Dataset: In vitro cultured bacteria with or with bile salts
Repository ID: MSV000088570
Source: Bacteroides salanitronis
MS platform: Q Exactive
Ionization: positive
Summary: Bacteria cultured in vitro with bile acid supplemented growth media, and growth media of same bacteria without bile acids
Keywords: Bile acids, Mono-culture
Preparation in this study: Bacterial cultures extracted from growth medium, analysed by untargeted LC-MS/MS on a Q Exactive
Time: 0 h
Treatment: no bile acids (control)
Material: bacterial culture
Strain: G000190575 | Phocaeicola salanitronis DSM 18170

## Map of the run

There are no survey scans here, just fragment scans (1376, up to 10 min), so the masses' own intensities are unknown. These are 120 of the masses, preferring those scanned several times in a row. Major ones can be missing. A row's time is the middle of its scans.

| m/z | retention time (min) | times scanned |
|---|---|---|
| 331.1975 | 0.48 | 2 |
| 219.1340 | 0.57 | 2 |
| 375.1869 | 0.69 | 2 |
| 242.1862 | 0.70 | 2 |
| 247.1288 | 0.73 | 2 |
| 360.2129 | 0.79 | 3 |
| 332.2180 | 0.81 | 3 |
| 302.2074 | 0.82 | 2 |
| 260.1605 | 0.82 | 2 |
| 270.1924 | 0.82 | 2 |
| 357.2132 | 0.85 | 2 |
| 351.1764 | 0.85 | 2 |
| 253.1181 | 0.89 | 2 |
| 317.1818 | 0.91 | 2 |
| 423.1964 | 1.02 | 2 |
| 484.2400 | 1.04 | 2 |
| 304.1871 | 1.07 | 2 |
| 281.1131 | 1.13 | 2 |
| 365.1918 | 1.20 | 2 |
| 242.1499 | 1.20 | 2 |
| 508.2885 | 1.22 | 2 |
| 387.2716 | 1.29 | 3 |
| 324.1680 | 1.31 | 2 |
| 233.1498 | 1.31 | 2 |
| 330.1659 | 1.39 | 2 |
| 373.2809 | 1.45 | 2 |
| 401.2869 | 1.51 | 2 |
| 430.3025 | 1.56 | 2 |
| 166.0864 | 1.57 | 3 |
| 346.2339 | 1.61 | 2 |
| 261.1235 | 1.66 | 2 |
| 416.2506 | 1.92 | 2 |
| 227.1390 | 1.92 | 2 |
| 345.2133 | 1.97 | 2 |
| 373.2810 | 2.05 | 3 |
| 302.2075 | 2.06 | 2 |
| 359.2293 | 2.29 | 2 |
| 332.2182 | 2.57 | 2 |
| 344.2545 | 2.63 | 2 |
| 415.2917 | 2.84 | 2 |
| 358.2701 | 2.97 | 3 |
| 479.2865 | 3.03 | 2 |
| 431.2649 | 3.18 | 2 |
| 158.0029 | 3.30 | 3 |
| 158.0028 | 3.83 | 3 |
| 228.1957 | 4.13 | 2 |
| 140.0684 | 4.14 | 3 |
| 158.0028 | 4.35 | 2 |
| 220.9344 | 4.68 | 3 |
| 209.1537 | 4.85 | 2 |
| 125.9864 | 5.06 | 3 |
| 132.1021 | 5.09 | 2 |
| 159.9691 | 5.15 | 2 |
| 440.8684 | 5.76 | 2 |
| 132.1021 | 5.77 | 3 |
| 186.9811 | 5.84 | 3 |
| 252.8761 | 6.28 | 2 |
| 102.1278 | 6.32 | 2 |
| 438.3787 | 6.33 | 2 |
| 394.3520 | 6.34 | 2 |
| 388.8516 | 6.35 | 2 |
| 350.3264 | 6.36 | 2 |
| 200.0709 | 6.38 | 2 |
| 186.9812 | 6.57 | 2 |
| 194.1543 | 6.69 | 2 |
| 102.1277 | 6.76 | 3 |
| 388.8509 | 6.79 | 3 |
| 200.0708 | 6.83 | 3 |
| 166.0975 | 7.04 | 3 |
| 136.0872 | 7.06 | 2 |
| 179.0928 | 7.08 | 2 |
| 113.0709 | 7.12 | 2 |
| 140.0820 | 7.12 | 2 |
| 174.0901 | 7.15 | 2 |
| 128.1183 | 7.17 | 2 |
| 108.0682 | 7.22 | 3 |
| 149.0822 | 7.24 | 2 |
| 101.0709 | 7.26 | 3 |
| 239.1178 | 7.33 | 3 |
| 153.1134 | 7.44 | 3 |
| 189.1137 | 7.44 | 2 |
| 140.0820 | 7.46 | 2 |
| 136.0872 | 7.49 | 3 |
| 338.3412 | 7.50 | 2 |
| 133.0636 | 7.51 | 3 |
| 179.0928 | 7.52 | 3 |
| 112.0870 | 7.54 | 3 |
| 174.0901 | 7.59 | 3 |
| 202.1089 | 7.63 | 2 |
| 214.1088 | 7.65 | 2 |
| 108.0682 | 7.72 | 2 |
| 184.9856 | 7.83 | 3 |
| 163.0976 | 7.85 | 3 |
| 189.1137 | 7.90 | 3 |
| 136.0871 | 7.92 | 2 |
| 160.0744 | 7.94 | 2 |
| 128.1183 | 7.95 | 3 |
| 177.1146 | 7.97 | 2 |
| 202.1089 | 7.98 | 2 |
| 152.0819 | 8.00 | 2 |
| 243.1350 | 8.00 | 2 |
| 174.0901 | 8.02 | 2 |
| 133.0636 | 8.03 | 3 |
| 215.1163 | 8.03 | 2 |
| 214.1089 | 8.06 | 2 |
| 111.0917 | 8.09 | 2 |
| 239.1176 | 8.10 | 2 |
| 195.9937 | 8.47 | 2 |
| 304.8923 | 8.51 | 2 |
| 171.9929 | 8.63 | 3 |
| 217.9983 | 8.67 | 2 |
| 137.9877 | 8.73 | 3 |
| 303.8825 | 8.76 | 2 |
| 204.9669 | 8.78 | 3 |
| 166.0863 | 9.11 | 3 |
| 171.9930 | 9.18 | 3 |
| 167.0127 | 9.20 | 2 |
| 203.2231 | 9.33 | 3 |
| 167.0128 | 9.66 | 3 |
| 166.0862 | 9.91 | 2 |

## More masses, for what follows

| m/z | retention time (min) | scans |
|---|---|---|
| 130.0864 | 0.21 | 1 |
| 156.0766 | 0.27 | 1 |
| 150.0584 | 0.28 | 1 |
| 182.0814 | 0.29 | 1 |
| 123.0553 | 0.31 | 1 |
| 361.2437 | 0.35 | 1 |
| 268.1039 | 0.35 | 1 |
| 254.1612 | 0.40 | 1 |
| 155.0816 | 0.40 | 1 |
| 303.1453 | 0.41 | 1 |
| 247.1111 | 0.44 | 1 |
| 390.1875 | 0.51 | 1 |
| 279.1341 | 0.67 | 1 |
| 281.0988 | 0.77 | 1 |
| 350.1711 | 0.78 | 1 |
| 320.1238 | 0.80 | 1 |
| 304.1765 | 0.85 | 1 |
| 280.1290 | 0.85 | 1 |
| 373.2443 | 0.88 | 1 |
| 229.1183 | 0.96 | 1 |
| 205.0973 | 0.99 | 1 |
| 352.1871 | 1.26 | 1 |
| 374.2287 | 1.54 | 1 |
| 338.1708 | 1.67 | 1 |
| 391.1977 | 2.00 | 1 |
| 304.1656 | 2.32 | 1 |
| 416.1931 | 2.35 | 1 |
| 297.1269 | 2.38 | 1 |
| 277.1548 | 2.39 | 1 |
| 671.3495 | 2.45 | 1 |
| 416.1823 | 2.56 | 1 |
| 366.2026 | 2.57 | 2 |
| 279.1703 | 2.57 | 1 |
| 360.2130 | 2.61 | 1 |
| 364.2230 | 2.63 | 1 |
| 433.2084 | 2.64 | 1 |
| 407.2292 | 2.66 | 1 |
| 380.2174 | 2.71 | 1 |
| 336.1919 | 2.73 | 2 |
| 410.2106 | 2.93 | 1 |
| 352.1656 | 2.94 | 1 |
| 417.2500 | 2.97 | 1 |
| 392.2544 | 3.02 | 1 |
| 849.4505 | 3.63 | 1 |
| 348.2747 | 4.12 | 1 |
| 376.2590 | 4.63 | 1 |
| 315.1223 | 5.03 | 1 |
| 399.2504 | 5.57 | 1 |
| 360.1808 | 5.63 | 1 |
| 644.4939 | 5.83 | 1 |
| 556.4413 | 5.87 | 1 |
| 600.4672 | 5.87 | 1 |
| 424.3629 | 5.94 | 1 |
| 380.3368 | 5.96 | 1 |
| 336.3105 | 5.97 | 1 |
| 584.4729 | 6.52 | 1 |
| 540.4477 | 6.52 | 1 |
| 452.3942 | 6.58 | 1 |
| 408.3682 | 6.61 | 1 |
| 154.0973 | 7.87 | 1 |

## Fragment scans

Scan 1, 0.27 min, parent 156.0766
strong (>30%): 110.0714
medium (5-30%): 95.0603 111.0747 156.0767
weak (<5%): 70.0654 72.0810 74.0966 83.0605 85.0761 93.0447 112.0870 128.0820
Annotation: Putatively histidine (C6H9N3O2, [M+H]+): OC(=O)C(N)Cc1c[nH]cn1 No standard was run, so an isomer is possible. (Organic acids and derivatives / Carboxylic acids and derivatives).
Annotated peaks:
- 70.0654 = C4H8N+ (loss of C2H2N2O2)
- 83.0605 = C4H7N2+ (loss of C2H3NO2)
- 95.0603 = C5H7N2+ (loss of CH3NO2)
- 110.0714 = C5H8N3+ histidine immonium
- 112.0870 = C5H10N3+ (loss of CO2)
- 156.0767 = C6H10N3O2+ precursor

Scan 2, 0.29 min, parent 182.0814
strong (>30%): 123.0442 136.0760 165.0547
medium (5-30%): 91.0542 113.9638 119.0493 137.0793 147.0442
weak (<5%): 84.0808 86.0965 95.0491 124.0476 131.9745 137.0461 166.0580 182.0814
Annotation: Level 2: Tyrosine | C9H11NO3 | [M+H]+ | NC(Cc1ccc(O)cc1)C(=O)O Stereochemistry is not determined.
Annotated peaks:
- 91.0542 = C7H7+ (loss of C2H5NO3)
- 95.0491 = C6H7O+ (loss of C3H5NO2)
- 119.0493 = C8H7O+ (loss of CH5NO2)
- 123.0442 = C7H7O2+ (loss of C2H5NO)
- 136.0760 = C8H10NO+ (loss of CH2O2)
- 147.0442 = C9H7O2+ (loss of H2O + NH3)
- 165.0547 = C9H9O3+ (loss of NH3)
- 182.0814 = C9H12NO3+ precursor

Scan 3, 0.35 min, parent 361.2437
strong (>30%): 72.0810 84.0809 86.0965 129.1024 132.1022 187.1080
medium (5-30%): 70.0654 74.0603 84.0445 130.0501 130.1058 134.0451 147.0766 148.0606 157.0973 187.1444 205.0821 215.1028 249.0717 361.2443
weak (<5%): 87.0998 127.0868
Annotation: [M+H]+ of C16H32N4O5; a weak lead is Lys-Ile-Thr, CCC(C)C(NC(=O)C(N)CCCCN)C(=O)NC(C(=O)O)C(C)O or something close to it. Estimated probability 0.51.
Annotated peaks:
- 70.0654 = C4H8N+
- 72.0810 = C4H10N+
- 74.0603 = C3H8NO+
- 84.0445 = C4H6NO+
- 84.0809 = C5H10N+
- 86.0965 = C5H12N+
- 127.0868 = C6H11N2O+
- 130.0501 = C5H8NO3+
- 132.1022 = C6H14NO2+
- 134.0451 = C4H8NO4+
- 147.0766 = C5H11N2O3+
- 148.0606 = C5H10NO4+
- 157.0973 = C7H13N2O2+
- 187.1080 = C8H15N2O3+ (loss of C8H18N2O2)
- 187.1444 = C9H19N2O2+ (loss of C7H14N2O3)
- 205.0821 = C7H13N2O5+ (loss of C9H20N2)
- 215.1028 = C9H15N2O4+ (loss of C7H18N2O)
- 361.2443 = C16H33N4O5+ precursor

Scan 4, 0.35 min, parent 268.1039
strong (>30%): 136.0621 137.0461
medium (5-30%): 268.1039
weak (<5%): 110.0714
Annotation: Likely Adenosine, Nc1ncnc2c1ncn2C1OC(CO)C(O)C1O (C10H13N5O4, [M+H]+). Estimated probability 0.82. Likely class: Purine nucleosides.
Candidates for C10H13N5O4 [M+H]+, with the chance of each:
- Adenosine, Nc1ncnc2c1ncn2C1OC(CO)C(O)C1O: 0.82
- other: 0.18
Annotated peaks:
- 136.0621 = C5H6N5+ protonated adenine
- 137.0461 = C5H5N4O+ (loss of C5H9NO3)
- 268.1039 = C10H14N5O4+ precursor

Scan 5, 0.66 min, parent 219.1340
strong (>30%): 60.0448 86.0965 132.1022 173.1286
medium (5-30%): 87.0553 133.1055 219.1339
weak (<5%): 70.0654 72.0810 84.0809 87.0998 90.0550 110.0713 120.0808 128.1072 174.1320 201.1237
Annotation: [M+H]+, C9H18N2O4, CC(C)CC(NC(=O)C(N)CO)C(=O)O, Serylleucine [level 2] A positional isomer or stereoisomer could give the same spectrum.
Annotated peaks:
- 60.0448 = C2H6NO+ (loss of C7H13NO3)
- 70.0654 = C4H8N+ (loss of C5H11NO4)
- 72.0810 = C4H10N+ (loss of C5H9NO4)
- 86.0965 = C5H12N+ (loss of C4H7NO4)
- 87.0553 = C3H7N2O+ (loss of C6H12O3)
- 90.0550 = C3H8NO2+ (loss of C6H11NO2)
- 128.1072 = C7H14NO+ (loss of C2H5NO3)
- 132.1022 = C6H14NO2+ (loss of C3H5NO2)
- 173.1286 = C8H17N2O2+ (loss of CH2O2)
- 201.1237 = C9H17N2O3+ (loss of H2O)
- 219.1339 = C9H19N2O4+ precursor

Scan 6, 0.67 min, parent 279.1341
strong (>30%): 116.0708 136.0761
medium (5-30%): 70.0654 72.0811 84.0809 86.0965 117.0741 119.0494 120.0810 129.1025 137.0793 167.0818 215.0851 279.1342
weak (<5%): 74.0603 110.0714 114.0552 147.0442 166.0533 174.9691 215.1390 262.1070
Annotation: Putatively tyrosyl-proline (C14H18N2O4, [M+H]+): NC(Cc1ccc(O)cc1)C(=O)N1CCCC1C(=O)O Isomers are not excluded. (Organic acids and derivatives > Carboxylic acids and derivatives).
Annotated peaks:
- 70.0654 = C4H8N+ pyrrolinium (proline/pyrrolidine immonium)
- 72.0811 = C4H10N+
- 84.0809 = C5H10N+ (loss of C9H9NO4)
- 86.0965 = C5H12N+ (loss of C9H7NO4)
- 114.0552 = C5H8NO2+ (loss of C9H11NO2)
- 116.0708 = C5H10NO2+ (loss of C9H9NO2)
- 119.0494 = C8H7O+ (loss of C6H12N2O3)
- 120.0810 = C8H10N+ phenylalanine immonium
- 136.0761 = C8H10NO+ tyrosine immonium
- 147.0442 = C9H7O2+ (loss of C5H12N2O2)
- 262.1070 = C14H16NO4+ (loss of NH3)
- 279.1342 = C14H19N2O4+ precursor

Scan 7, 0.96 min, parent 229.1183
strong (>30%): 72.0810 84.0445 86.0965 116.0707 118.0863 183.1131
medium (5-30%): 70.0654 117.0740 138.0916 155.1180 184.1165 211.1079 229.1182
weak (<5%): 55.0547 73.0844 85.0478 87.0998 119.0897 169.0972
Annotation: Putatively Pyroglutamylvaline (C10H16N2O4, [M+H]+): C(NC(=O)C1CCC(=O)N1)(C(=O)O)C(C)C Isomers are not excluded. Compound class: Organic acids and derivatives > Carboxylic acids and derivatives.
Annotated peaks:
- 55.0547 = C4H7+ (loss of C6H10N2O4)
- 70.0654 = C4H8N+ pyrrolinium (proline/pyrrolidine immonium)
- 72.0810 = C4H10N+ valine immonium
- 84.0445 = C4H6NO+ (loss of C6H11NO3)
- 86.0965 = C5H12N+ (loss of C5H5NO4)
- 116.0707 = C5H10NO2+ (loss of C5H7NO2)
- 118.0863 = C5H12NO2+ (loss of C5H5NO2)
- 138.0916 = C8H12NO+ (loss of C2H5NO3)
- 155.1180 = C8H15N2O+ (loss of C2H2O3)
- 183.1131 = C9H15N2O2+ (loss of CH2O2)
- 211.1079 = C10H15N2O3+ (loss of H2O)
- 229.1182 = C10H17N2O4+ precursor

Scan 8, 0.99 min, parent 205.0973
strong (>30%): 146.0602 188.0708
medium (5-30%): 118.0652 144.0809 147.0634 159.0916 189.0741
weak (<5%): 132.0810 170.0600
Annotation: [M+H]+, C11H12N2O2, NC(Cc1c[nH]c2ccccc12)C(=O)O, Tryptophan [level 2] The spectrum does not separate it from O=C(O)CNCc1c[nH]c2ccccc12. (Organoheterocyclic compounds > Indoles and derivatives).
Annotated peaks:
- 118.0652 = C8H8N+ (loss of C3H5NO2)
- 132.0810 = C9H10N+ (loss of C2H3NO2)
- 144.0809 = C10H10N+ (loss of CH3NO2)
- 146.0602 = C9H8NO+ (loss of C2H5NO)
- 159.0916 = C10H11N2+ (loss of CH2O2)
- 170.0600 = C11H8NO+ (loss of H2O + NH3)
- 188.0708 = C11H10NO2+ (loss of NH3)

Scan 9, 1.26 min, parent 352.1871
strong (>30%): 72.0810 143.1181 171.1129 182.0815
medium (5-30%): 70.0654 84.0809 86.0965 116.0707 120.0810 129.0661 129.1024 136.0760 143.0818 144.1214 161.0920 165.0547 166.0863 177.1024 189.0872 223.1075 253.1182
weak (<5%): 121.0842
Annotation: [M+H]+ of C17H25N3O5; a weak lead is Ala-Val-Tyr, CC(N)C(=O)NC(C(=O)NC(Cc1ccc(O)cc1)C(=O)O)C(C)C or something close to it. Estimated probability 0.50. Likely class: Polypeptides.
Annotated peaks:
- 70.0654 = C4H8N+
- 72.0810 = C4H10N+
- 84.0809 = C5H10N+
- 86.0965 = C5H12N+
- 116.0707 = C5H10NO2+
- 120.0810 = C8H10N+
- 129.0661 = C5H9N2O2+
- 136.0760 = C8H10NO+
- 143.0818 = C6H11N2O2+
- 143.1181 = C7H15N2O+
- 161.0920 = C6H13N2O3+ (loss of C11H13NO2)
- 165.0547 = C9H9O3+ (loss of C8H17N3O2)
- 166.0863 = C9H12NO2+ (loss of C8H14N2O3)
- 171.1129 = C8H15N2O2+ (loss of C9H11NO3)
- 177.1024 = C10H13N2O+ (loss of C7H13NO4)
- 182.0815 = C9H12NO3+ (loss of C8H14N2O2)
- 189.0872 = C7H13N2O4+ (loss of C10H13NO)
- 223.1075 = C11H15N2O3+ (loss of C6H11NO2)
- 253.1182 = C12H17N2O4+ (loss of C5H9NO)

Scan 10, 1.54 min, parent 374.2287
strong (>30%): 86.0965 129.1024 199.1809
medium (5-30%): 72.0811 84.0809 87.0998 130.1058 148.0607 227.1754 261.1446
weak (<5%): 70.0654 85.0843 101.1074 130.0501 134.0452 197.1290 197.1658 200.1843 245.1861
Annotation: [M+H]+ of C17H31N3O6; a weak lead is Ile-Ile-Glu, CCC(C)C(N)C(=O)NC(C(=O)NC(CCC(=O)O)C(=O)O)C(C)CC or something close to it. Estimated probability 0.51.
Candidates for C17H31N3O6 [M+H]+, with the chance of each:
- Ile-Ile-Glu, CCC(C)C(N)C(=O)NC(C(=O)NC(CCC(=O)O)C(=O)O)C(C)CC: 0.16
- Leu-Leu-Glu, CC(C)CC(N)C(=O)NC(CC(C)C)C(=O)NC(CCC(=O)O)C(=O)O: 0.10
- Ile-Leu-Glu, CCC(C)C(N)C(=O)NC(CC(C)C)C(=O)NC(CCC(=O)O)C(=O)O: 0.07
- Leu-Ile-Glu, CCC(C)C(NC(=O)C(N)CC(C)C)C(=O)NC(CCC(=O)O)C(=O)O: 0.05
- other: 0.62
Annotated peaks:
- 70.0654 = C4H8N+
- 72.0811 = C4H10N+
- 84.0809 = C5H10N+
- 86.0965 = C5H12N+
- 148.0607 = C5H10NO4+
- 199.1809 = C11H23N2O+ (loss of C6H9NO5)
- 227.1754 = C12H23N2O2+ (loss of C5H9NO4)
- 261.1446 = C11H21N2O5+ (loss of C6H11NO)

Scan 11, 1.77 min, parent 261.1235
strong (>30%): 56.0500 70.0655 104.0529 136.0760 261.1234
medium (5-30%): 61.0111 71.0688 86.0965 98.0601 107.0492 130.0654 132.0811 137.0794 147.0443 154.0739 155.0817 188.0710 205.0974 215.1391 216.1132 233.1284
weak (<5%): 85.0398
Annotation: [M+H]+ of C14H16N2O3; a weak lead is cyclo(tyrosyl-prolyl), O=C1NC(Cc2ccc(O)cc2)C(=O)N2CCCC12 or something close to it. Estimated probability 0.65.
Annotated peaks:
- 56.0500 = C3H6N+
- 70.0655 = C4H8N+ (loss of C10H9NO3)
- 85.0398 = C3H5N2O+ (loss of C11H12O2)
- 86.0965 = C5H12N+ (loss of C9H5NO3)
- 98.0601 = C5H8NO+ (loss of C9H9NO2)
- 107.0492 = C7H7O+ (loss of C7H10N2O2)
- 130.0654 = C9H8N+ (loss of C5H9NO3)
- 132.0811 = C9H10N+ (loss of C5H7NO3)
- 136.0760 = C8H10NO+ (loss of C6H7NO2)
- 147.0443 = C9H7O2+ (loss of C5H10N2O)
- 155.0817 = C7H11N2O2+ (loss of C7H6O)
- 188.0710 = C11H10NO2+ (loss of C3H7NO)
- 205.0974 = C11H13N2O2+ (loss of C3H4O)
- 233.1284 = C13H17N2O2+ (loss of CO)
- 261.1234 = C14H17N2O3+ precursor

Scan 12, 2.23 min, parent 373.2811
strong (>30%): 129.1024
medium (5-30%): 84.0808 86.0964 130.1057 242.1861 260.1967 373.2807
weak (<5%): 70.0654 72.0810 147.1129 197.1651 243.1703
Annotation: [M+H]+ of C18H36N4O4; a weak lead is Lys-Ile-Leu, CCC(C)C(NC(=O)C(N)CCCCN)C(=O)NC(CC(C)C)C(=O)O or something close to it. Estimated probability 0.52.
Annotated peaks:
- 72.0810 = C4H10N+
- 84.0808 = C5H10N+
- 86.0964 = C5H12N+
- 242.1861 = C12H24N3O2+ (loss of C6H13NO2)
- 260.1967 = C12H26N3O3+ (loss of C6H11NO)
- 373.2807 = C18H37N4O4+ precursor

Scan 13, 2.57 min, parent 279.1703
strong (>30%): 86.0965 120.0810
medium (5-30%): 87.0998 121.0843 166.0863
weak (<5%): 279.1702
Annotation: [M+H]+ of C15H22N2O3; a weak lead is H-Leu-Phe-OH, CC(C)CC(N)C(=O)NC(Cc1ccccc1)C(=O)O or something close to it. Estimated probability 0.53. Likely class: Carboxylic acids and derivatives.
Annotated peaks:
- 86.0965 = C5H12N+ (loss of C10H11NO3)
- 120.0810 = C8H10N+ (loss of C7H13NO3)
- 166.0863 = C9H12NO2+ (loss of C6H11NO)
- 279.1702 = C15H23N2O3+ precursor

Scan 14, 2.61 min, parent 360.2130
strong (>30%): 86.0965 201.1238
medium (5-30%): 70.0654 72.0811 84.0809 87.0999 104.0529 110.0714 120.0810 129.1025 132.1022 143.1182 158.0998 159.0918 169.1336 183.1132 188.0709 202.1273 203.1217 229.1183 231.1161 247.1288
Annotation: [M+H]+ of C16H29N3O6; a weak lead is Leu-Asp-Ile, CCC(C)C(NC(=O)C(CC(=O)O)NC(=O)C(N)CC(C)C)C(=O)O or something close to it. Estimated probability 0.51.
Annotated peaks:
- 70.0654 = C4H8N+
- 72.0811 = C4H10N+
- 84.0809 = C5H10N+
- 86.0965 = C5H12N+
- 110.0714 = C5H8N3+
- 120.0810 = C8H10N+
- 132.1022 = C6H14NO2+
- 143.1182 = C7H15N2O+
- 159.0918 = C10H11N2+
- 169.1336 = C9H17N2O+ (loss of C7H13NO5)
- 183.1132 = C9H15N2O2+ (loss of C7H15NO4)
- 188.0709 = C11H10NO2+
- 201.1238 = C9H17N2O3+ (loss of C7H13NO3)
- 229.1183 = C10H17N2O4+ (loss of C6H13NO2)
- 247.1288 = C10H19N2O5+ (loss of C6H11NO)

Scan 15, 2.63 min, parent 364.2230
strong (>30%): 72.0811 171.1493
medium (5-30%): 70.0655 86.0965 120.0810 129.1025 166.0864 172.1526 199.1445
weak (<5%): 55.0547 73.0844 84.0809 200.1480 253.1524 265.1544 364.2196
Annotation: [M+H]+ of C19H29N3O4; probably Val-Val-Phe, CC(C)C(N)C(=O)NC(C(=O)NC(Cc1ccccc1)C(=O)O)C(C)C or a near isomer. Estimated probability 0.75. Likely class: Polypeptides.
Annotated peaks:
- 70.0655 = C4H8N+
- 72.0811 = C4H10N+
- 84.0809 = C5H10N+
- 86.0965 = C5H12N+
- 120.0810 = C8H10N+
- 166.0864 = C9H12NO2+ (loss of C10H18N2O2)
- 171.1493 = C9H19N2O+ (loss of C10H11NO3)
- 199.1445 = C10H19N2O2+ (loss of C9H11NO2)
- 364.2196 = C19H30N3O4+ precursor

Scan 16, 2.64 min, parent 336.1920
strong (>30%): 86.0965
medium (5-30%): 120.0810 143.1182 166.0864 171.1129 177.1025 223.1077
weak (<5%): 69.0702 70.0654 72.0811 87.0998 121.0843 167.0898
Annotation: [M+H]+ of C17H25N3O4; a weak lead is Ile-Gly-Phe, CCC(C)C(N)C(=O)NCC(=O)NC(Cc1ccccc1)C(=O)O or something close to it. Estimated probability 0.61. Likely class: Polypeptides.
Annotated peaks:
- 69.0702 = C5H9+
- 86.0965 = C5H12N+
- 120.0810 = C8H10N+
- 143.1182 = C7H15N2O+ (loss of C10H11NO3)
- 166.0864 = C9H12NO2+ (loss of C8H14N2O2)
- 171.1129 = C8H15N2O2+ (loss of C9H11NO2)
- 177.1025 = C10H13N2O+ (loss of C7H13NO3)
- 223.1077 = C11H15N2O3+ (loss of C6H11NO)

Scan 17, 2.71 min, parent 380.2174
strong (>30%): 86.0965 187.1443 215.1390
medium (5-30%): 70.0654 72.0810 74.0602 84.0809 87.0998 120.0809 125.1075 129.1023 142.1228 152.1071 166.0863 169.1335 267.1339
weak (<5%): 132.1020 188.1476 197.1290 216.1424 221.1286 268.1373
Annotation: [M+H]+ of C19H29N3O5; a weak lead is Ile-Thr-Phe, CCC(C)C(N)C(=O)NC(C(=O)NC(Cc1ccccc1)C(=O)O)C(C)O or something close to it. Estimated probability 0.56. Likely class: Polypeptides.
Annotated peaks:
- 70.0654 = C4H8N+
- 72.0810 = C4H10N+
- 74.0602 = C3H8NO+
- 84.0809 = C5H10N+
- 86.0965 = C5H12N+
- 120.0809 = C8H10N+
- 125.1075 = C7H13N2+
- 132.1020 = C6H14NO2+
- 142.1228 = C8H16NO+
- 152.1071 = C9H14NO+
- 166.0863 = C9H12NO2+
- 169.1335 = C9H17N2O+
- 187.1443 = C9H19N2O2+ (loss of C10H11NO3)
- 215.1390 = C10H19N2O3+ (loss of C9H11NO2)
- 221.1286 = C12H17N2O2+ (loss of C7H13NO3)
- 267.1339 = C13H19N2O4+ (loss of C6H11NO)

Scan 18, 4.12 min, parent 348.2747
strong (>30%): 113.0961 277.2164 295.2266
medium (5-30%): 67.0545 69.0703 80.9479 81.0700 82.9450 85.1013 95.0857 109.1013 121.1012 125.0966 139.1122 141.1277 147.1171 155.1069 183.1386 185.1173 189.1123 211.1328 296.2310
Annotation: A weak lead: FA 18:1;O3, C18H34O5, [M+NH4]+. Estimated probability 0.56.
Annotated peaks:
- 67.0545 = C5H7+
- 69.0703 = C5H9+
- 81.0700 = C6H9+
- 85.1013 = C6H13+
- 95.0857 = C7H11+
- 109.1013 = C8H13+
- 113.0961 = C7H13O+
- 121.1012 = C9H13+
- 125.0966 = C8H13O+
- 139.1122 = C9H15O+
- 141.1277 = C9H17O+
- 147.1171 = C11H15+
- 155.1069 = C9H15O2+
- 183.1386 = C11H19O2+
- 185.1173 = C10H17O3+
- 189.1123 = C9H17O4+ (loss of C9H21NO)
- 277.2164 = C18H29O2+
- 295.2266 = C18H31O3+ (loss of 2 H2O + NH3)

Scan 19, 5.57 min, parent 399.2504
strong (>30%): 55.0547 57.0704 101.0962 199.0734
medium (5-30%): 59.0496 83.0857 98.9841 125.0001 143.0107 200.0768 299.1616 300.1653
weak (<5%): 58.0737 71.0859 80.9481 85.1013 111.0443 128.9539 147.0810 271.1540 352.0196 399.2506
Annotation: Tri(butoxyethyl)phosphate, CCCCOCCOP(=O)(OCCOCCCC)OCCOCCCC; C18H39O7P, [M+H]+. No standard was run. Estimated probability 0.96.
Candidates for C18H39O7P [M+H]+, with the chance of each:
- Tri(butoxyethyl)phosphate, CCCCOCCOP(=O)(OCCOCCCC)OCCOCCCC: 0.96
- other: 0.04
Annotated peaks:
- 55.0547 = C4H7+
- 57.0704 = C4H9+
- 59.0496 = C3H7O+
- 83.0857 = C6H11+
- 98.9841 = H4O4P+
- 101.0962 = C6H13O+
- 125.0001 = C2H6O4P+
- 143.0107 = C2H8O5P+
- 199.0734 = C6H16O5P+
- 299.1616 = C12H28O6P+ (loss of C6H12O)
- 399.2506 = C18H40O7P+ precursor

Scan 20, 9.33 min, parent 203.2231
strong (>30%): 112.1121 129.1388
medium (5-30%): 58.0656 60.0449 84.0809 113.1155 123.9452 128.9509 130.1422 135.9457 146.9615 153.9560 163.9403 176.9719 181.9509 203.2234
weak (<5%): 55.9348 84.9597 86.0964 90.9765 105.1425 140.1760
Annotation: Likely Spermine, NCCCNCCCCNCCCN (C10H26N4, [M+H]+). Much of the strong signal is not assigned to this ion.

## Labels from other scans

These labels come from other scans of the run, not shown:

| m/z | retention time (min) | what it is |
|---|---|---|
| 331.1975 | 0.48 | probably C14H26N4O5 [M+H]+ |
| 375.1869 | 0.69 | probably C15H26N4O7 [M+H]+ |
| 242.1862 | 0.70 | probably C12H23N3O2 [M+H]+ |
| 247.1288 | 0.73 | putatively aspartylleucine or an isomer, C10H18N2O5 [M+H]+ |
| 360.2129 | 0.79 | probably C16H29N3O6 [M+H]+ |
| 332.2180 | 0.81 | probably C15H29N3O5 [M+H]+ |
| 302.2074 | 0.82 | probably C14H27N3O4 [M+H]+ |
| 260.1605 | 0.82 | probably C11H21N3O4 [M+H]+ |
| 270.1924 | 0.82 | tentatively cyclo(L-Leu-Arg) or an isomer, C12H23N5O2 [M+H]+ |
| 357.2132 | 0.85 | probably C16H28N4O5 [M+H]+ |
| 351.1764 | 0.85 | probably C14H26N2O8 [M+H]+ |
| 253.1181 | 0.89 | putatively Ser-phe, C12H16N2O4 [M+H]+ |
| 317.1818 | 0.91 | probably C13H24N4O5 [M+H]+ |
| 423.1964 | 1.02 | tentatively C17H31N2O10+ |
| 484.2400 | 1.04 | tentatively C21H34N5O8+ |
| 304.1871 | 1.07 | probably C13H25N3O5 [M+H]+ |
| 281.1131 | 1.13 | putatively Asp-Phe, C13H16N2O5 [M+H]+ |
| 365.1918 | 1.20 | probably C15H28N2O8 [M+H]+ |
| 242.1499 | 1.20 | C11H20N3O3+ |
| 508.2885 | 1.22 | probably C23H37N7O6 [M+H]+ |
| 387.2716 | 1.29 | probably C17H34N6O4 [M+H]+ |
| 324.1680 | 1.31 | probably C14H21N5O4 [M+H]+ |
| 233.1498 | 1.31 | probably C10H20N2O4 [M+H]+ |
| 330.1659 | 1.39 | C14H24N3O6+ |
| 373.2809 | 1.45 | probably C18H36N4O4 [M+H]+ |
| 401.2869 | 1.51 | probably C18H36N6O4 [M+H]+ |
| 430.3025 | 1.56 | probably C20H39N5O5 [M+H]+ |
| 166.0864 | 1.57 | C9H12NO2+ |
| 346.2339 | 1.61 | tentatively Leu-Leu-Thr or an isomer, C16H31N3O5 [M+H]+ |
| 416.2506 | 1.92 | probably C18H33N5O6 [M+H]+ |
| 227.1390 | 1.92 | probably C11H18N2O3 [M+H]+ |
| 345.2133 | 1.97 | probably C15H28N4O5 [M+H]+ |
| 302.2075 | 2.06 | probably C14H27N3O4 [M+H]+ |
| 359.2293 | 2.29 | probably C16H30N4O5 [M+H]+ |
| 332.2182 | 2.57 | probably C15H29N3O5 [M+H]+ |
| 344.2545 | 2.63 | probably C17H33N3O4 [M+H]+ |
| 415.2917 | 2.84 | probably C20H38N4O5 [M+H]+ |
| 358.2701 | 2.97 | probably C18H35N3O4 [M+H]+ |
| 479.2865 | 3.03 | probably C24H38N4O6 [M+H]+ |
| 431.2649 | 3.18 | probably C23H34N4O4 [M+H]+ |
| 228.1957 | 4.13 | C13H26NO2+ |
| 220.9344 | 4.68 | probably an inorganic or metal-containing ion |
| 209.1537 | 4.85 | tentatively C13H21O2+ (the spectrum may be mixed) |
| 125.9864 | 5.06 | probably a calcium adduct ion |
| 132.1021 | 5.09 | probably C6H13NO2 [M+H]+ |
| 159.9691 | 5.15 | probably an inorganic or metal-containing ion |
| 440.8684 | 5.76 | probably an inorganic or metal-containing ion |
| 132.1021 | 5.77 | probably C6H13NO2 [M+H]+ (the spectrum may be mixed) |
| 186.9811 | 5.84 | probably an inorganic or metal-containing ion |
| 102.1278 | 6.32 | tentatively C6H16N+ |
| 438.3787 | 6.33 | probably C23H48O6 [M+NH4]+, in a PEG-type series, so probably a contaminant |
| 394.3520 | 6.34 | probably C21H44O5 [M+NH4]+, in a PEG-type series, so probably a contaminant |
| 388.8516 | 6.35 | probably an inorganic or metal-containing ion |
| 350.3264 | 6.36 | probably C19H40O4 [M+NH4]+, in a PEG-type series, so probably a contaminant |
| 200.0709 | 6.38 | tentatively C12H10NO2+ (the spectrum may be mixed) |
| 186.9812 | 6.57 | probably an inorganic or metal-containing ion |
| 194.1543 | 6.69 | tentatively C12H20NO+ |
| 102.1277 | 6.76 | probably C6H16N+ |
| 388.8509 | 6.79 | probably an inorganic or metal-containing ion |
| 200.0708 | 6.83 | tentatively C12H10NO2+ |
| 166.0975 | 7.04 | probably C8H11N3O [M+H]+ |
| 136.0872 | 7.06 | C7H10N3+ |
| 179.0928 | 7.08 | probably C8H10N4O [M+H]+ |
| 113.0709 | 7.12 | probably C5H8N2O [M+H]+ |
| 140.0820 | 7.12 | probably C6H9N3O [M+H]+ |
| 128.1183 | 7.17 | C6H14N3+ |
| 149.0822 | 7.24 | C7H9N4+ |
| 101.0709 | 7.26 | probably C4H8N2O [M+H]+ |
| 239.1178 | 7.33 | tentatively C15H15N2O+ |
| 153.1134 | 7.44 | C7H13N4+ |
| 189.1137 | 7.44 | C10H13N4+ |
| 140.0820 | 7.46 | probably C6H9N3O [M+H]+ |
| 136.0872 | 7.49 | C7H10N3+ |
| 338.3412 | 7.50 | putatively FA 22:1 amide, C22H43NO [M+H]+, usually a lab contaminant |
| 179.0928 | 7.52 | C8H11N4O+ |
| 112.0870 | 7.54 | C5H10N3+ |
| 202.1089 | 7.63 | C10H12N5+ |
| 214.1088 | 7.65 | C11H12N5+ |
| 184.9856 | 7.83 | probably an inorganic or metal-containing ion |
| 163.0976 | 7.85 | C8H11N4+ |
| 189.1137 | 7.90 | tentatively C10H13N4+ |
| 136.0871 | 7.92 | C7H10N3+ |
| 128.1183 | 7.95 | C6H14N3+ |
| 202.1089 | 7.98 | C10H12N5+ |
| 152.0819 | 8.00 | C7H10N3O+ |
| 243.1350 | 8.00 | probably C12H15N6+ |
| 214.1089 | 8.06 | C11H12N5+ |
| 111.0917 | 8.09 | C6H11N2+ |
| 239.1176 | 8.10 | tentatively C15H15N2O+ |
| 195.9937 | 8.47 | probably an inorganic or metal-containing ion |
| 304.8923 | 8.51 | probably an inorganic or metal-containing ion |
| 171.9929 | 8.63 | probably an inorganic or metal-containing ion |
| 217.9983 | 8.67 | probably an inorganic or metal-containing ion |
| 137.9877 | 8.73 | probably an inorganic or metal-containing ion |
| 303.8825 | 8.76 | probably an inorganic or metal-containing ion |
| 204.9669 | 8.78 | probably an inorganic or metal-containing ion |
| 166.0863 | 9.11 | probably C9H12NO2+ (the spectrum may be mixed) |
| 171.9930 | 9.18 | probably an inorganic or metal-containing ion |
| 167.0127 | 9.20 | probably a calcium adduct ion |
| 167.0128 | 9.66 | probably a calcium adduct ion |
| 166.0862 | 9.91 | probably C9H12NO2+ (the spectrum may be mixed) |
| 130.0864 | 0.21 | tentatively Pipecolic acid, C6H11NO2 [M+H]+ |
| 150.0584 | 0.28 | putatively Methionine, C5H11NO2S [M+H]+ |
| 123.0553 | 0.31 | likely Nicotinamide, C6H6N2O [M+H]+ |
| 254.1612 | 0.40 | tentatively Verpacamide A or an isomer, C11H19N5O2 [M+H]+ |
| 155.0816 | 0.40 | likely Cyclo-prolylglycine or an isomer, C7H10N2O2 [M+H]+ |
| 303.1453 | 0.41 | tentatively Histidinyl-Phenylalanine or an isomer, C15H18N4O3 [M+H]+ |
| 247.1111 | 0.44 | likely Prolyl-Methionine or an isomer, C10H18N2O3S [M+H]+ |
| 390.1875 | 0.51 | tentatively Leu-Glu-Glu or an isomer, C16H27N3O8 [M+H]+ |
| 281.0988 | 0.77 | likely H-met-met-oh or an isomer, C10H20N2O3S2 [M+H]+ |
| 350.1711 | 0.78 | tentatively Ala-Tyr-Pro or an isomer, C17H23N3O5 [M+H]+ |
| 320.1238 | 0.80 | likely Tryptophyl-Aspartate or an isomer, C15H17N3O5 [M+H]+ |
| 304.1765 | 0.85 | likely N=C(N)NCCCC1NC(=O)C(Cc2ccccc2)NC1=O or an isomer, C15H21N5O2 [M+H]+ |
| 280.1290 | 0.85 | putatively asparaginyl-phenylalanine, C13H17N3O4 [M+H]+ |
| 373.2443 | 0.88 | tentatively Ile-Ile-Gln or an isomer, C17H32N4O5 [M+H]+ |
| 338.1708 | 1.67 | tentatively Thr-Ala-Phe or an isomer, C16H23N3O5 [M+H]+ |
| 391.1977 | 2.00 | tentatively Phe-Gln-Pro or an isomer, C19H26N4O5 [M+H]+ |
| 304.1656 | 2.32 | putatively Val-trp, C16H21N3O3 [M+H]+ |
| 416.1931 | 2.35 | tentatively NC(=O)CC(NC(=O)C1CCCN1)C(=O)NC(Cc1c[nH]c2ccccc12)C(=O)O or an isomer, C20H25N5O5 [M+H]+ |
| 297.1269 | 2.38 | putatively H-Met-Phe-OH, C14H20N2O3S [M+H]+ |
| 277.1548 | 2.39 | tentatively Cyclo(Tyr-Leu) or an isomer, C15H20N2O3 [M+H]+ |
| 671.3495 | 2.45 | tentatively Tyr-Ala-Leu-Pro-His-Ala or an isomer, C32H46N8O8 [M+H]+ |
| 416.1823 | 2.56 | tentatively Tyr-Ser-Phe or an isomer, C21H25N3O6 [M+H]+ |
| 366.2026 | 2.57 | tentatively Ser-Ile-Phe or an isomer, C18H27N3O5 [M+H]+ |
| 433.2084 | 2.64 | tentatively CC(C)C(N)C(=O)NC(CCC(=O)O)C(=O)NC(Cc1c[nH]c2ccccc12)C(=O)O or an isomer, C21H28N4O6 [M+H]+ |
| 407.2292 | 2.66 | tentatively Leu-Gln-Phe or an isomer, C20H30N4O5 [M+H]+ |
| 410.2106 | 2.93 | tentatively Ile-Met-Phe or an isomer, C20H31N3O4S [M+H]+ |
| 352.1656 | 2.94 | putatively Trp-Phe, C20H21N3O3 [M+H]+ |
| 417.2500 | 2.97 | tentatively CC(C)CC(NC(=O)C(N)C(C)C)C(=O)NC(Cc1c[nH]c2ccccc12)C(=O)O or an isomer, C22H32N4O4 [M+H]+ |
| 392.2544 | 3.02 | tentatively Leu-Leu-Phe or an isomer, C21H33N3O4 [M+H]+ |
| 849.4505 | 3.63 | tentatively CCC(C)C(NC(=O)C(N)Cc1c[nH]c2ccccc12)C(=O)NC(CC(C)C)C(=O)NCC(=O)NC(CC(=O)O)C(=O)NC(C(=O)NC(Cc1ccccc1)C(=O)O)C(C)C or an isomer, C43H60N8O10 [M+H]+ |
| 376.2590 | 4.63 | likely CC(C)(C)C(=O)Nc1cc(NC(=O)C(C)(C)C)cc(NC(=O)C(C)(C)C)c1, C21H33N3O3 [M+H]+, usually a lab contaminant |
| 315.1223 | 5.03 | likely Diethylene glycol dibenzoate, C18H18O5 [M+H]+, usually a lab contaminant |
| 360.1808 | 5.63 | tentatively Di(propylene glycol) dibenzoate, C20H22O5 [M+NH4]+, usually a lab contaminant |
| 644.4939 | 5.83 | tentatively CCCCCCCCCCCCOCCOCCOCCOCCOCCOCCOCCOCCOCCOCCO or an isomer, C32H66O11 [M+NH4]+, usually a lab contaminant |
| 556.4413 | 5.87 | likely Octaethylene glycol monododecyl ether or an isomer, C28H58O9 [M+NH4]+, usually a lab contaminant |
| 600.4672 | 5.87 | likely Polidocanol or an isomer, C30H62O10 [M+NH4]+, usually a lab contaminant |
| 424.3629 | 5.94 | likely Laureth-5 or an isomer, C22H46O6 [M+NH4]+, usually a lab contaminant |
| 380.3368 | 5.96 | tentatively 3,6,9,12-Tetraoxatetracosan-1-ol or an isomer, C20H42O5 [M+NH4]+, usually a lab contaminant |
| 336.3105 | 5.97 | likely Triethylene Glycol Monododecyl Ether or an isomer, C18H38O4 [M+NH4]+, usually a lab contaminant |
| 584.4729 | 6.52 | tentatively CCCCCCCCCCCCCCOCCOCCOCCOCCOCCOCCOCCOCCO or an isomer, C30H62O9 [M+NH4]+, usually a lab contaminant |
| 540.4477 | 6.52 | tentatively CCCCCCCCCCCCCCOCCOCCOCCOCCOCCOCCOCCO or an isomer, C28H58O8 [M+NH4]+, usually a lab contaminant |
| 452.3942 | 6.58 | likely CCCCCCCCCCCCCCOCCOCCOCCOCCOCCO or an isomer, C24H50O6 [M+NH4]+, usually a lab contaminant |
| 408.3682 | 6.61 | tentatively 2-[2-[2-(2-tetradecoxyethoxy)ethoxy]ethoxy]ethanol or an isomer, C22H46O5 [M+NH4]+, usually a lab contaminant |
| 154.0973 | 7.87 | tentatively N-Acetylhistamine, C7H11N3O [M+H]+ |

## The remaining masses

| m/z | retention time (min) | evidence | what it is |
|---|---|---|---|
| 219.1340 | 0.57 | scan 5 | putatively Serylleucine or an isomer, C9H18N2O4 [M+H]+ |
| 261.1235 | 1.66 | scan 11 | tentatively cyclo(tyrosyl-prolyl) or an isomer, C14H16N2O3 [M+H]+ |
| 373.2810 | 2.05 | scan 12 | tentatively Lys-Ile-Leu or an isomer, C18H36N4O4 [M+H]+ |
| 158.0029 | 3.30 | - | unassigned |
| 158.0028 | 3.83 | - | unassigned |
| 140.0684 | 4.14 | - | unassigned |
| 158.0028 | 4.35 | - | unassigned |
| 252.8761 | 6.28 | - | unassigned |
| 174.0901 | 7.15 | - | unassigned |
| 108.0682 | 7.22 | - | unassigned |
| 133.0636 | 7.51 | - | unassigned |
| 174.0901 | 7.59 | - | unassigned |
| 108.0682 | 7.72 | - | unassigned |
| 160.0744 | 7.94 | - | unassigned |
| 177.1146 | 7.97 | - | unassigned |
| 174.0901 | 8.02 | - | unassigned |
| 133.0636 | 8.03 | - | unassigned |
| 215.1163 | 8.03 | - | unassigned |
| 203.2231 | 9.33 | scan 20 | likely Spermine, C10H26N4 [M+H]+ (the spectrum may be mixed) |
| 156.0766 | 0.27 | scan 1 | putatively histidine, C6H9N3O2 [M+H]+ |
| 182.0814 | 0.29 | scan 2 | putatively Tyrosine, C9H11NO3 [M+H]+ |
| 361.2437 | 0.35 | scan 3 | tentatively Lys-Ile-Thr or an isomer, C16H32N4O5 [M+H]+ |
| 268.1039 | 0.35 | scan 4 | likely Adenosine, C10H13N5O4 [M+H]+ |
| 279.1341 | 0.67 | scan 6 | putatively tyrosyl-proline, C14H18N2O4 [M+H]+ |
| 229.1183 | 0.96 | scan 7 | putatively Pyroglutamylvaline, C10H16N2O4 [M+H]+ |
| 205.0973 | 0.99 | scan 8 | putatively Tryptophan or an isomer, C11H12N2O2 [M+H]+ |
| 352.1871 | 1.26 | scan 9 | tentatively Ala-Val-Tyr or an isomer, C17H25N3O5 [M+H]+ |
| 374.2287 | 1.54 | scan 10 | tentatively Ile-Ile-Glu or an isomer, C17H31N3O6 [M+H]+ |
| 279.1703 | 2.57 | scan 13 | tentatively H-Leu-Phe-OH or an isomer, C15H22N2O3 [M+H]+ |
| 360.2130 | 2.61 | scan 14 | tentatively Leu-Asp-Ile or an isomer, C16H29N3O6 [M+H]+ |
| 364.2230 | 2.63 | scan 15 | likely Val-Val-Phe or an isomer, C19H29N3O4 [M+H]+ |
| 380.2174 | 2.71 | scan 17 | tentatively Ile-Thr-Phe or an isomer, C19H29N3O5 [M+H]+ |
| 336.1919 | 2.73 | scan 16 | tentatively Ile-Gly-Phe or an isomer, C17H25N3O4 [M+H]+ |
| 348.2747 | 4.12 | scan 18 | tentatively FA 18:1;O3, C18H34O5 [M+NH4]+ |
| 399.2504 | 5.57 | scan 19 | Tri(butoxyethyl)phosphate, C18H39O7P [M+H]+, usually a lab contaminant |

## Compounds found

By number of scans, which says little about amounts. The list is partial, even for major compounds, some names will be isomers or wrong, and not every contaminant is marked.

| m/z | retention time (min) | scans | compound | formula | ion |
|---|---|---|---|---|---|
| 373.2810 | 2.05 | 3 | tentatively Lys-Ile-Leu or an isomer | C18H36N4O4 | [M+H]+ |
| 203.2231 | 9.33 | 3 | likely Spermine (the spectrum may be mixed) | C10H26N4 | [M+H]+ |
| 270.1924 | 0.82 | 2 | tentatively cyclo(L-Leu-Arg) or an isomer | C12H23N5O2 | [M+H]+ |
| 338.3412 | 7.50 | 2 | putatively FA 22:1 amide, usually a lab contaminant | C22H43NO | [M+H]+ |
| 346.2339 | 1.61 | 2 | tentatively Leu-Leu-Thr or an isomer | C16H31N3O5 | [M+H]+ |
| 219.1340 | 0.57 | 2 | putatively Serylleucine or an isomer | C9H18N2O4 | [M+H]+ |
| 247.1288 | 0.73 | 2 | putatively aspartylleucine or an isomer | C10H18N2O5 | [M+H]+ |
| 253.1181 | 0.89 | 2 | putatively Ser-phe | C12H16N2O4 | [M+H]+ |
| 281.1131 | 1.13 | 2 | putatively Asp-Phe | C13H16N2O5 | [M+H]+ |
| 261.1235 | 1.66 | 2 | tentatively cyclo(tyrosyl-prolyl) or an isomer | C14H16N2O3 | [M+H]+ |
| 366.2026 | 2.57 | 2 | tentatively Ser-Ile-Phe or an isomer | C18H27N3O5 | [M+H]+ |
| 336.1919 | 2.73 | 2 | tentatively Ile-Gly-Phe or an isomer | C17H25N3O4 | [M+H]+ |
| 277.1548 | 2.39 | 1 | tentatively Cyclo(Tyr-Leu) or an isomer | C15H20N2O3 | [M+H]+ |
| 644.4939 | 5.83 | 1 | tentatively CCCCCCCCCCCCOCCOCCOCCOCCOCCOCCOCCOCCOCCOCCO or an isomer, usually a lab contaminant | C32H66O11 | [M+NH4]+ |
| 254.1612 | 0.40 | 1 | tentatively Verpacamide A or an isomer | C11H19N5O2 | [M+H]+ |
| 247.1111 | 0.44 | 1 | likely Prolyl-Methionine or an isomer | C10H18N2O3S | [M+H]+ |
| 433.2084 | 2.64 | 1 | tentatively CC(C)C(N)C(=O)NC(CCC(=O)O)C(=O)NC(Cc1c[nH]c2ccccc12)C(=O)O or an isomer | C21H28N4O6 | [M+H]+ |
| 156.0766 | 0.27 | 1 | putatively histidine | C6H9N3O2 | [M+H]+ |
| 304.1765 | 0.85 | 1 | likely N=C(N)NCCCC1NC(=O)C(Cc2ccccc2)NC1=O or an isomer | C15H21N5O2 | [M+H]+ |
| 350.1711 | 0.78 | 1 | tentatively Ala-Tyr-Pro or an isomer | C17H23N3O5 | [M+H]+ |
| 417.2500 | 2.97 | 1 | tentatively CC(C)CC(NC(=O)C(N)C(C)C)C(=O)NC(Cc1c[nH]c2ccccc12)C(=O)O or an isomer | C22H32N4O4 | [M+H]+ |
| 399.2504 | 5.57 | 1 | Tri(butoxyethyl)phosphate, usually a lab contaminant | C18H39O7P | [M+H]+ |
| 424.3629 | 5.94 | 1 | likely Laureth-5 or an isomer, usually a lab contaminant | C22H46O6 | [M+NH4]+ |
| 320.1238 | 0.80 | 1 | likely Tryptophyl-Aspartate or an isomer | C15H17N3O5 | [M+H]+ |
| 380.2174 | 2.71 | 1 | tentatively Ile-Thr-Phe or an isomer | C19H29N3O5 | [M+H]+ |
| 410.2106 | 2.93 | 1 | tentatively Ile-Met-Phe or an isomer | C20H31N3O4S | [M+H]+ |
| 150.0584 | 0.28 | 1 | putatively Methionine | C5H11NO2S | [M+H]+ |
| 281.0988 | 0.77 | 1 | likely H-met-met-oh or an isomer | C10H20N2O3S2 | [M+H]+ |
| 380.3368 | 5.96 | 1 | tentatively 3,6,9,12-Tetraoxatetracosan-1-ol or an isomer, usually a lab contaminant | C20H42O5 | [M+NH4]+ |
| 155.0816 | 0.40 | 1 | likely Cyclo-prolylglycine or an isomer | C7H10N2O2 | [M+H]+ |
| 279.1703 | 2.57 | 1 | tentatively H-Leu-Phe-OH or an isomer | C15H22N2O3 | [M+H]+ |
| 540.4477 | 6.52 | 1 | tentatively CCCCCCCCCCCCCCOCCOCCOCCOCCOCCOCCOCCO or an isomer, usually a lab contaminant | C28H58O8 | [M+NH4]+ |
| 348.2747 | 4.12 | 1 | tentatively FA 18:1;O3 | C18H34O5 | [M+NH4]+ |
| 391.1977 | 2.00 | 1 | tentatively Phe-Gln-Pro or an isomer | C19H26N4O5 | [M+H]+ |
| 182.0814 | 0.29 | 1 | putatively Tyrosine | C9H11NO3 | [M+H]+ |
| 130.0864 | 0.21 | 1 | tentatively Pipecolic acid | C6H11NO2 | [M+H]+ |
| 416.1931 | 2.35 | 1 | tentatively NC(=O)CC(NC(=O)C1CCCN1)C(=O)NC(Cc1c[nH]c2ccccc12)C(=O)O or an isomer | C20H25N5O5 | [M+H]+ |
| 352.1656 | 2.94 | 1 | putatively Trp-Phe | C20H21N3O3 | [M+H]+ |
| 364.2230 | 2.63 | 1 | likely Val-Val-Phe or an isomer | C19H29N3O4 | [M+H]+ |
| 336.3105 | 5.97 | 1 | likely Triethylene Glycol Monododecyl Ether or an isomer, usually a lab contaminant | C18H38O4 | [M+NH4]+ |
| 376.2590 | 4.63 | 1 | likely CC(C)(C)C(=O)Nc1cc(NC(=O)C(C)(C)C)cc(NC(=O)C(C)(C)C)c1, usually a lab contaminant | C21H33N3O3 | [M+H]+ |
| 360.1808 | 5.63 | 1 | tentatively Di(propylene glycol) dibenzoate, usually a lab contaminant | C20H22O5 | [M+NH4]+ |
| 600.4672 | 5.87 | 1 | likely Polidocanol or an isomer, usually a lab contaminant | C30H62O10 | [M+NH4]+ |
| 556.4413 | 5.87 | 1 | likely Octaethylene glycol monododecyl ether or an isomer, usually a lab contaminant | C28H58O9 | [M+NH4]+ |
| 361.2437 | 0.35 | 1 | tentatively Lys-Ile-Thr or an isomer | C16H32N4O5 | [M+H]+ |
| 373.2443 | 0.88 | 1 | tentatively Ile-Ile-Gln or an isomer | C17H32N4O5 | [M+H]+ |
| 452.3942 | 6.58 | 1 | likely CCCCCCCCCCCCCCOCCOCCOCCOCCOCCO or an isomer, usually a lab contaminant | C24H50O6 | [M+NH4]+ |
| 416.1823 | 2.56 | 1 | tentatively Tyr-Ser-Phe or an isomer | C21H25N3O6 | [M+H]+ |
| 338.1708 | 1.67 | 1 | tentatively Thr-Ala-Phe or an isomer | C16H23N3O5 | [M+H]+ |
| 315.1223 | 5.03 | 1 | likely Diethylene glycol dibenzoate, usually a lab contaminant | C18H18O5 | [M+H]+ |
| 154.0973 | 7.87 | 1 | tentatively N-Acetylhistamine | C7H11N3O | [M+H]+ |
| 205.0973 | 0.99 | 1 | putatively Tryptophan or an isomer | C11H12N2O2 | [M+H]+ |
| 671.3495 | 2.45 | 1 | tentatively Tyr-Ala-Leu-Pro-His-Ala or an isomer | C32H46N8O8 | [M+H]+ |
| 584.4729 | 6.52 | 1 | tentatively CCCCCCCCCCCCCCOCCOCCOCCOCCOCCOCCOCCOCCO or an isomer, usually a lab contaminant | C30H62O9 | [M+NH4]+ |
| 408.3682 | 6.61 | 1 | tentatively 2-[2-[2-(2-tetradecoxyethoxy)ethoxy]ethoxy]ethanol or an isomer, usually a lab contaminant | C22H46O5 | [M+NH4]+ |
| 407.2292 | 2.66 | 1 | tentatively Leu-Gln-Phe or an isomer | C20H30N4O5 | [M+H]+ |
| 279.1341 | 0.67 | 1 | putatively tyrosyl-proline | C14H18N2O4 | [M+H]+ |
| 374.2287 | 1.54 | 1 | tentatively Ile-Ile-Glu or an isomer | C17H31N3O6 | [M+H]+ |
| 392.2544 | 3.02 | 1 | tentatively Leu-Leu-Phe or an isomer | C21H33N3O4 | [M+H]+ |
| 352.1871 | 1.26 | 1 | tentatively Ala-Val-Tyr or an isomer | C17H25N3O5 | [M+H]+ |
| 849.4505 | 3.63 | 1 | tentatively CCC(C)C(NC(=O)C(N)Cc1c[nH]c2ccccc12)C(=O)NC(CC(C)C)C(=O)NCC(=O)NC(CC(=O)O)C(=O)NC(C(=O)NC(Cc1ccccc1)C(=O)O)C(C)C or an isomer | C43H60N8O10 | [M+H]+ |
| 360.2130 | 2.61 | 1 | tentatively Leu-Asp-Ile or an isomer | C16H29N3O6 | [M+H]+ |
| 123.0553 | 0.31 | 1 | likely Nicotinamide | C6H6N2O | [M+H]+ |
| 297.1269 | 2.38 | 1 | putatively H-Met-Phe-OH | C14H20N2O3S | [M+H]+ |
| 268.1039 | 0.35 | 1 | likely Adenosine | C10H13N5O4 | [M+H]+ |
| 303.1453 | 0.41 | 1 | tentatively Histidinyl-Phenylalanine or an isomer | C15H18N4O3 | [M+H]+ |
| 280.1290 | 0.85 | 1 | putatively asparaginyl-phenylalanine | C13H17N3O4 | [M+H]+ |
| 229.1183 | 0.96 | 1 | putatively Pyroglutamylvaline | C10H16N2O4 | [M+H]+ |
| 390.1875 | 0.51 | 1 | tentatively Leu-Glu-Glu or an isomer | C16H27N3O8 | [M+H]+ |
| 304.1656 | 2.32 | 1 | putatively Val-trp | C16H21N3O3 | [M+H]+ |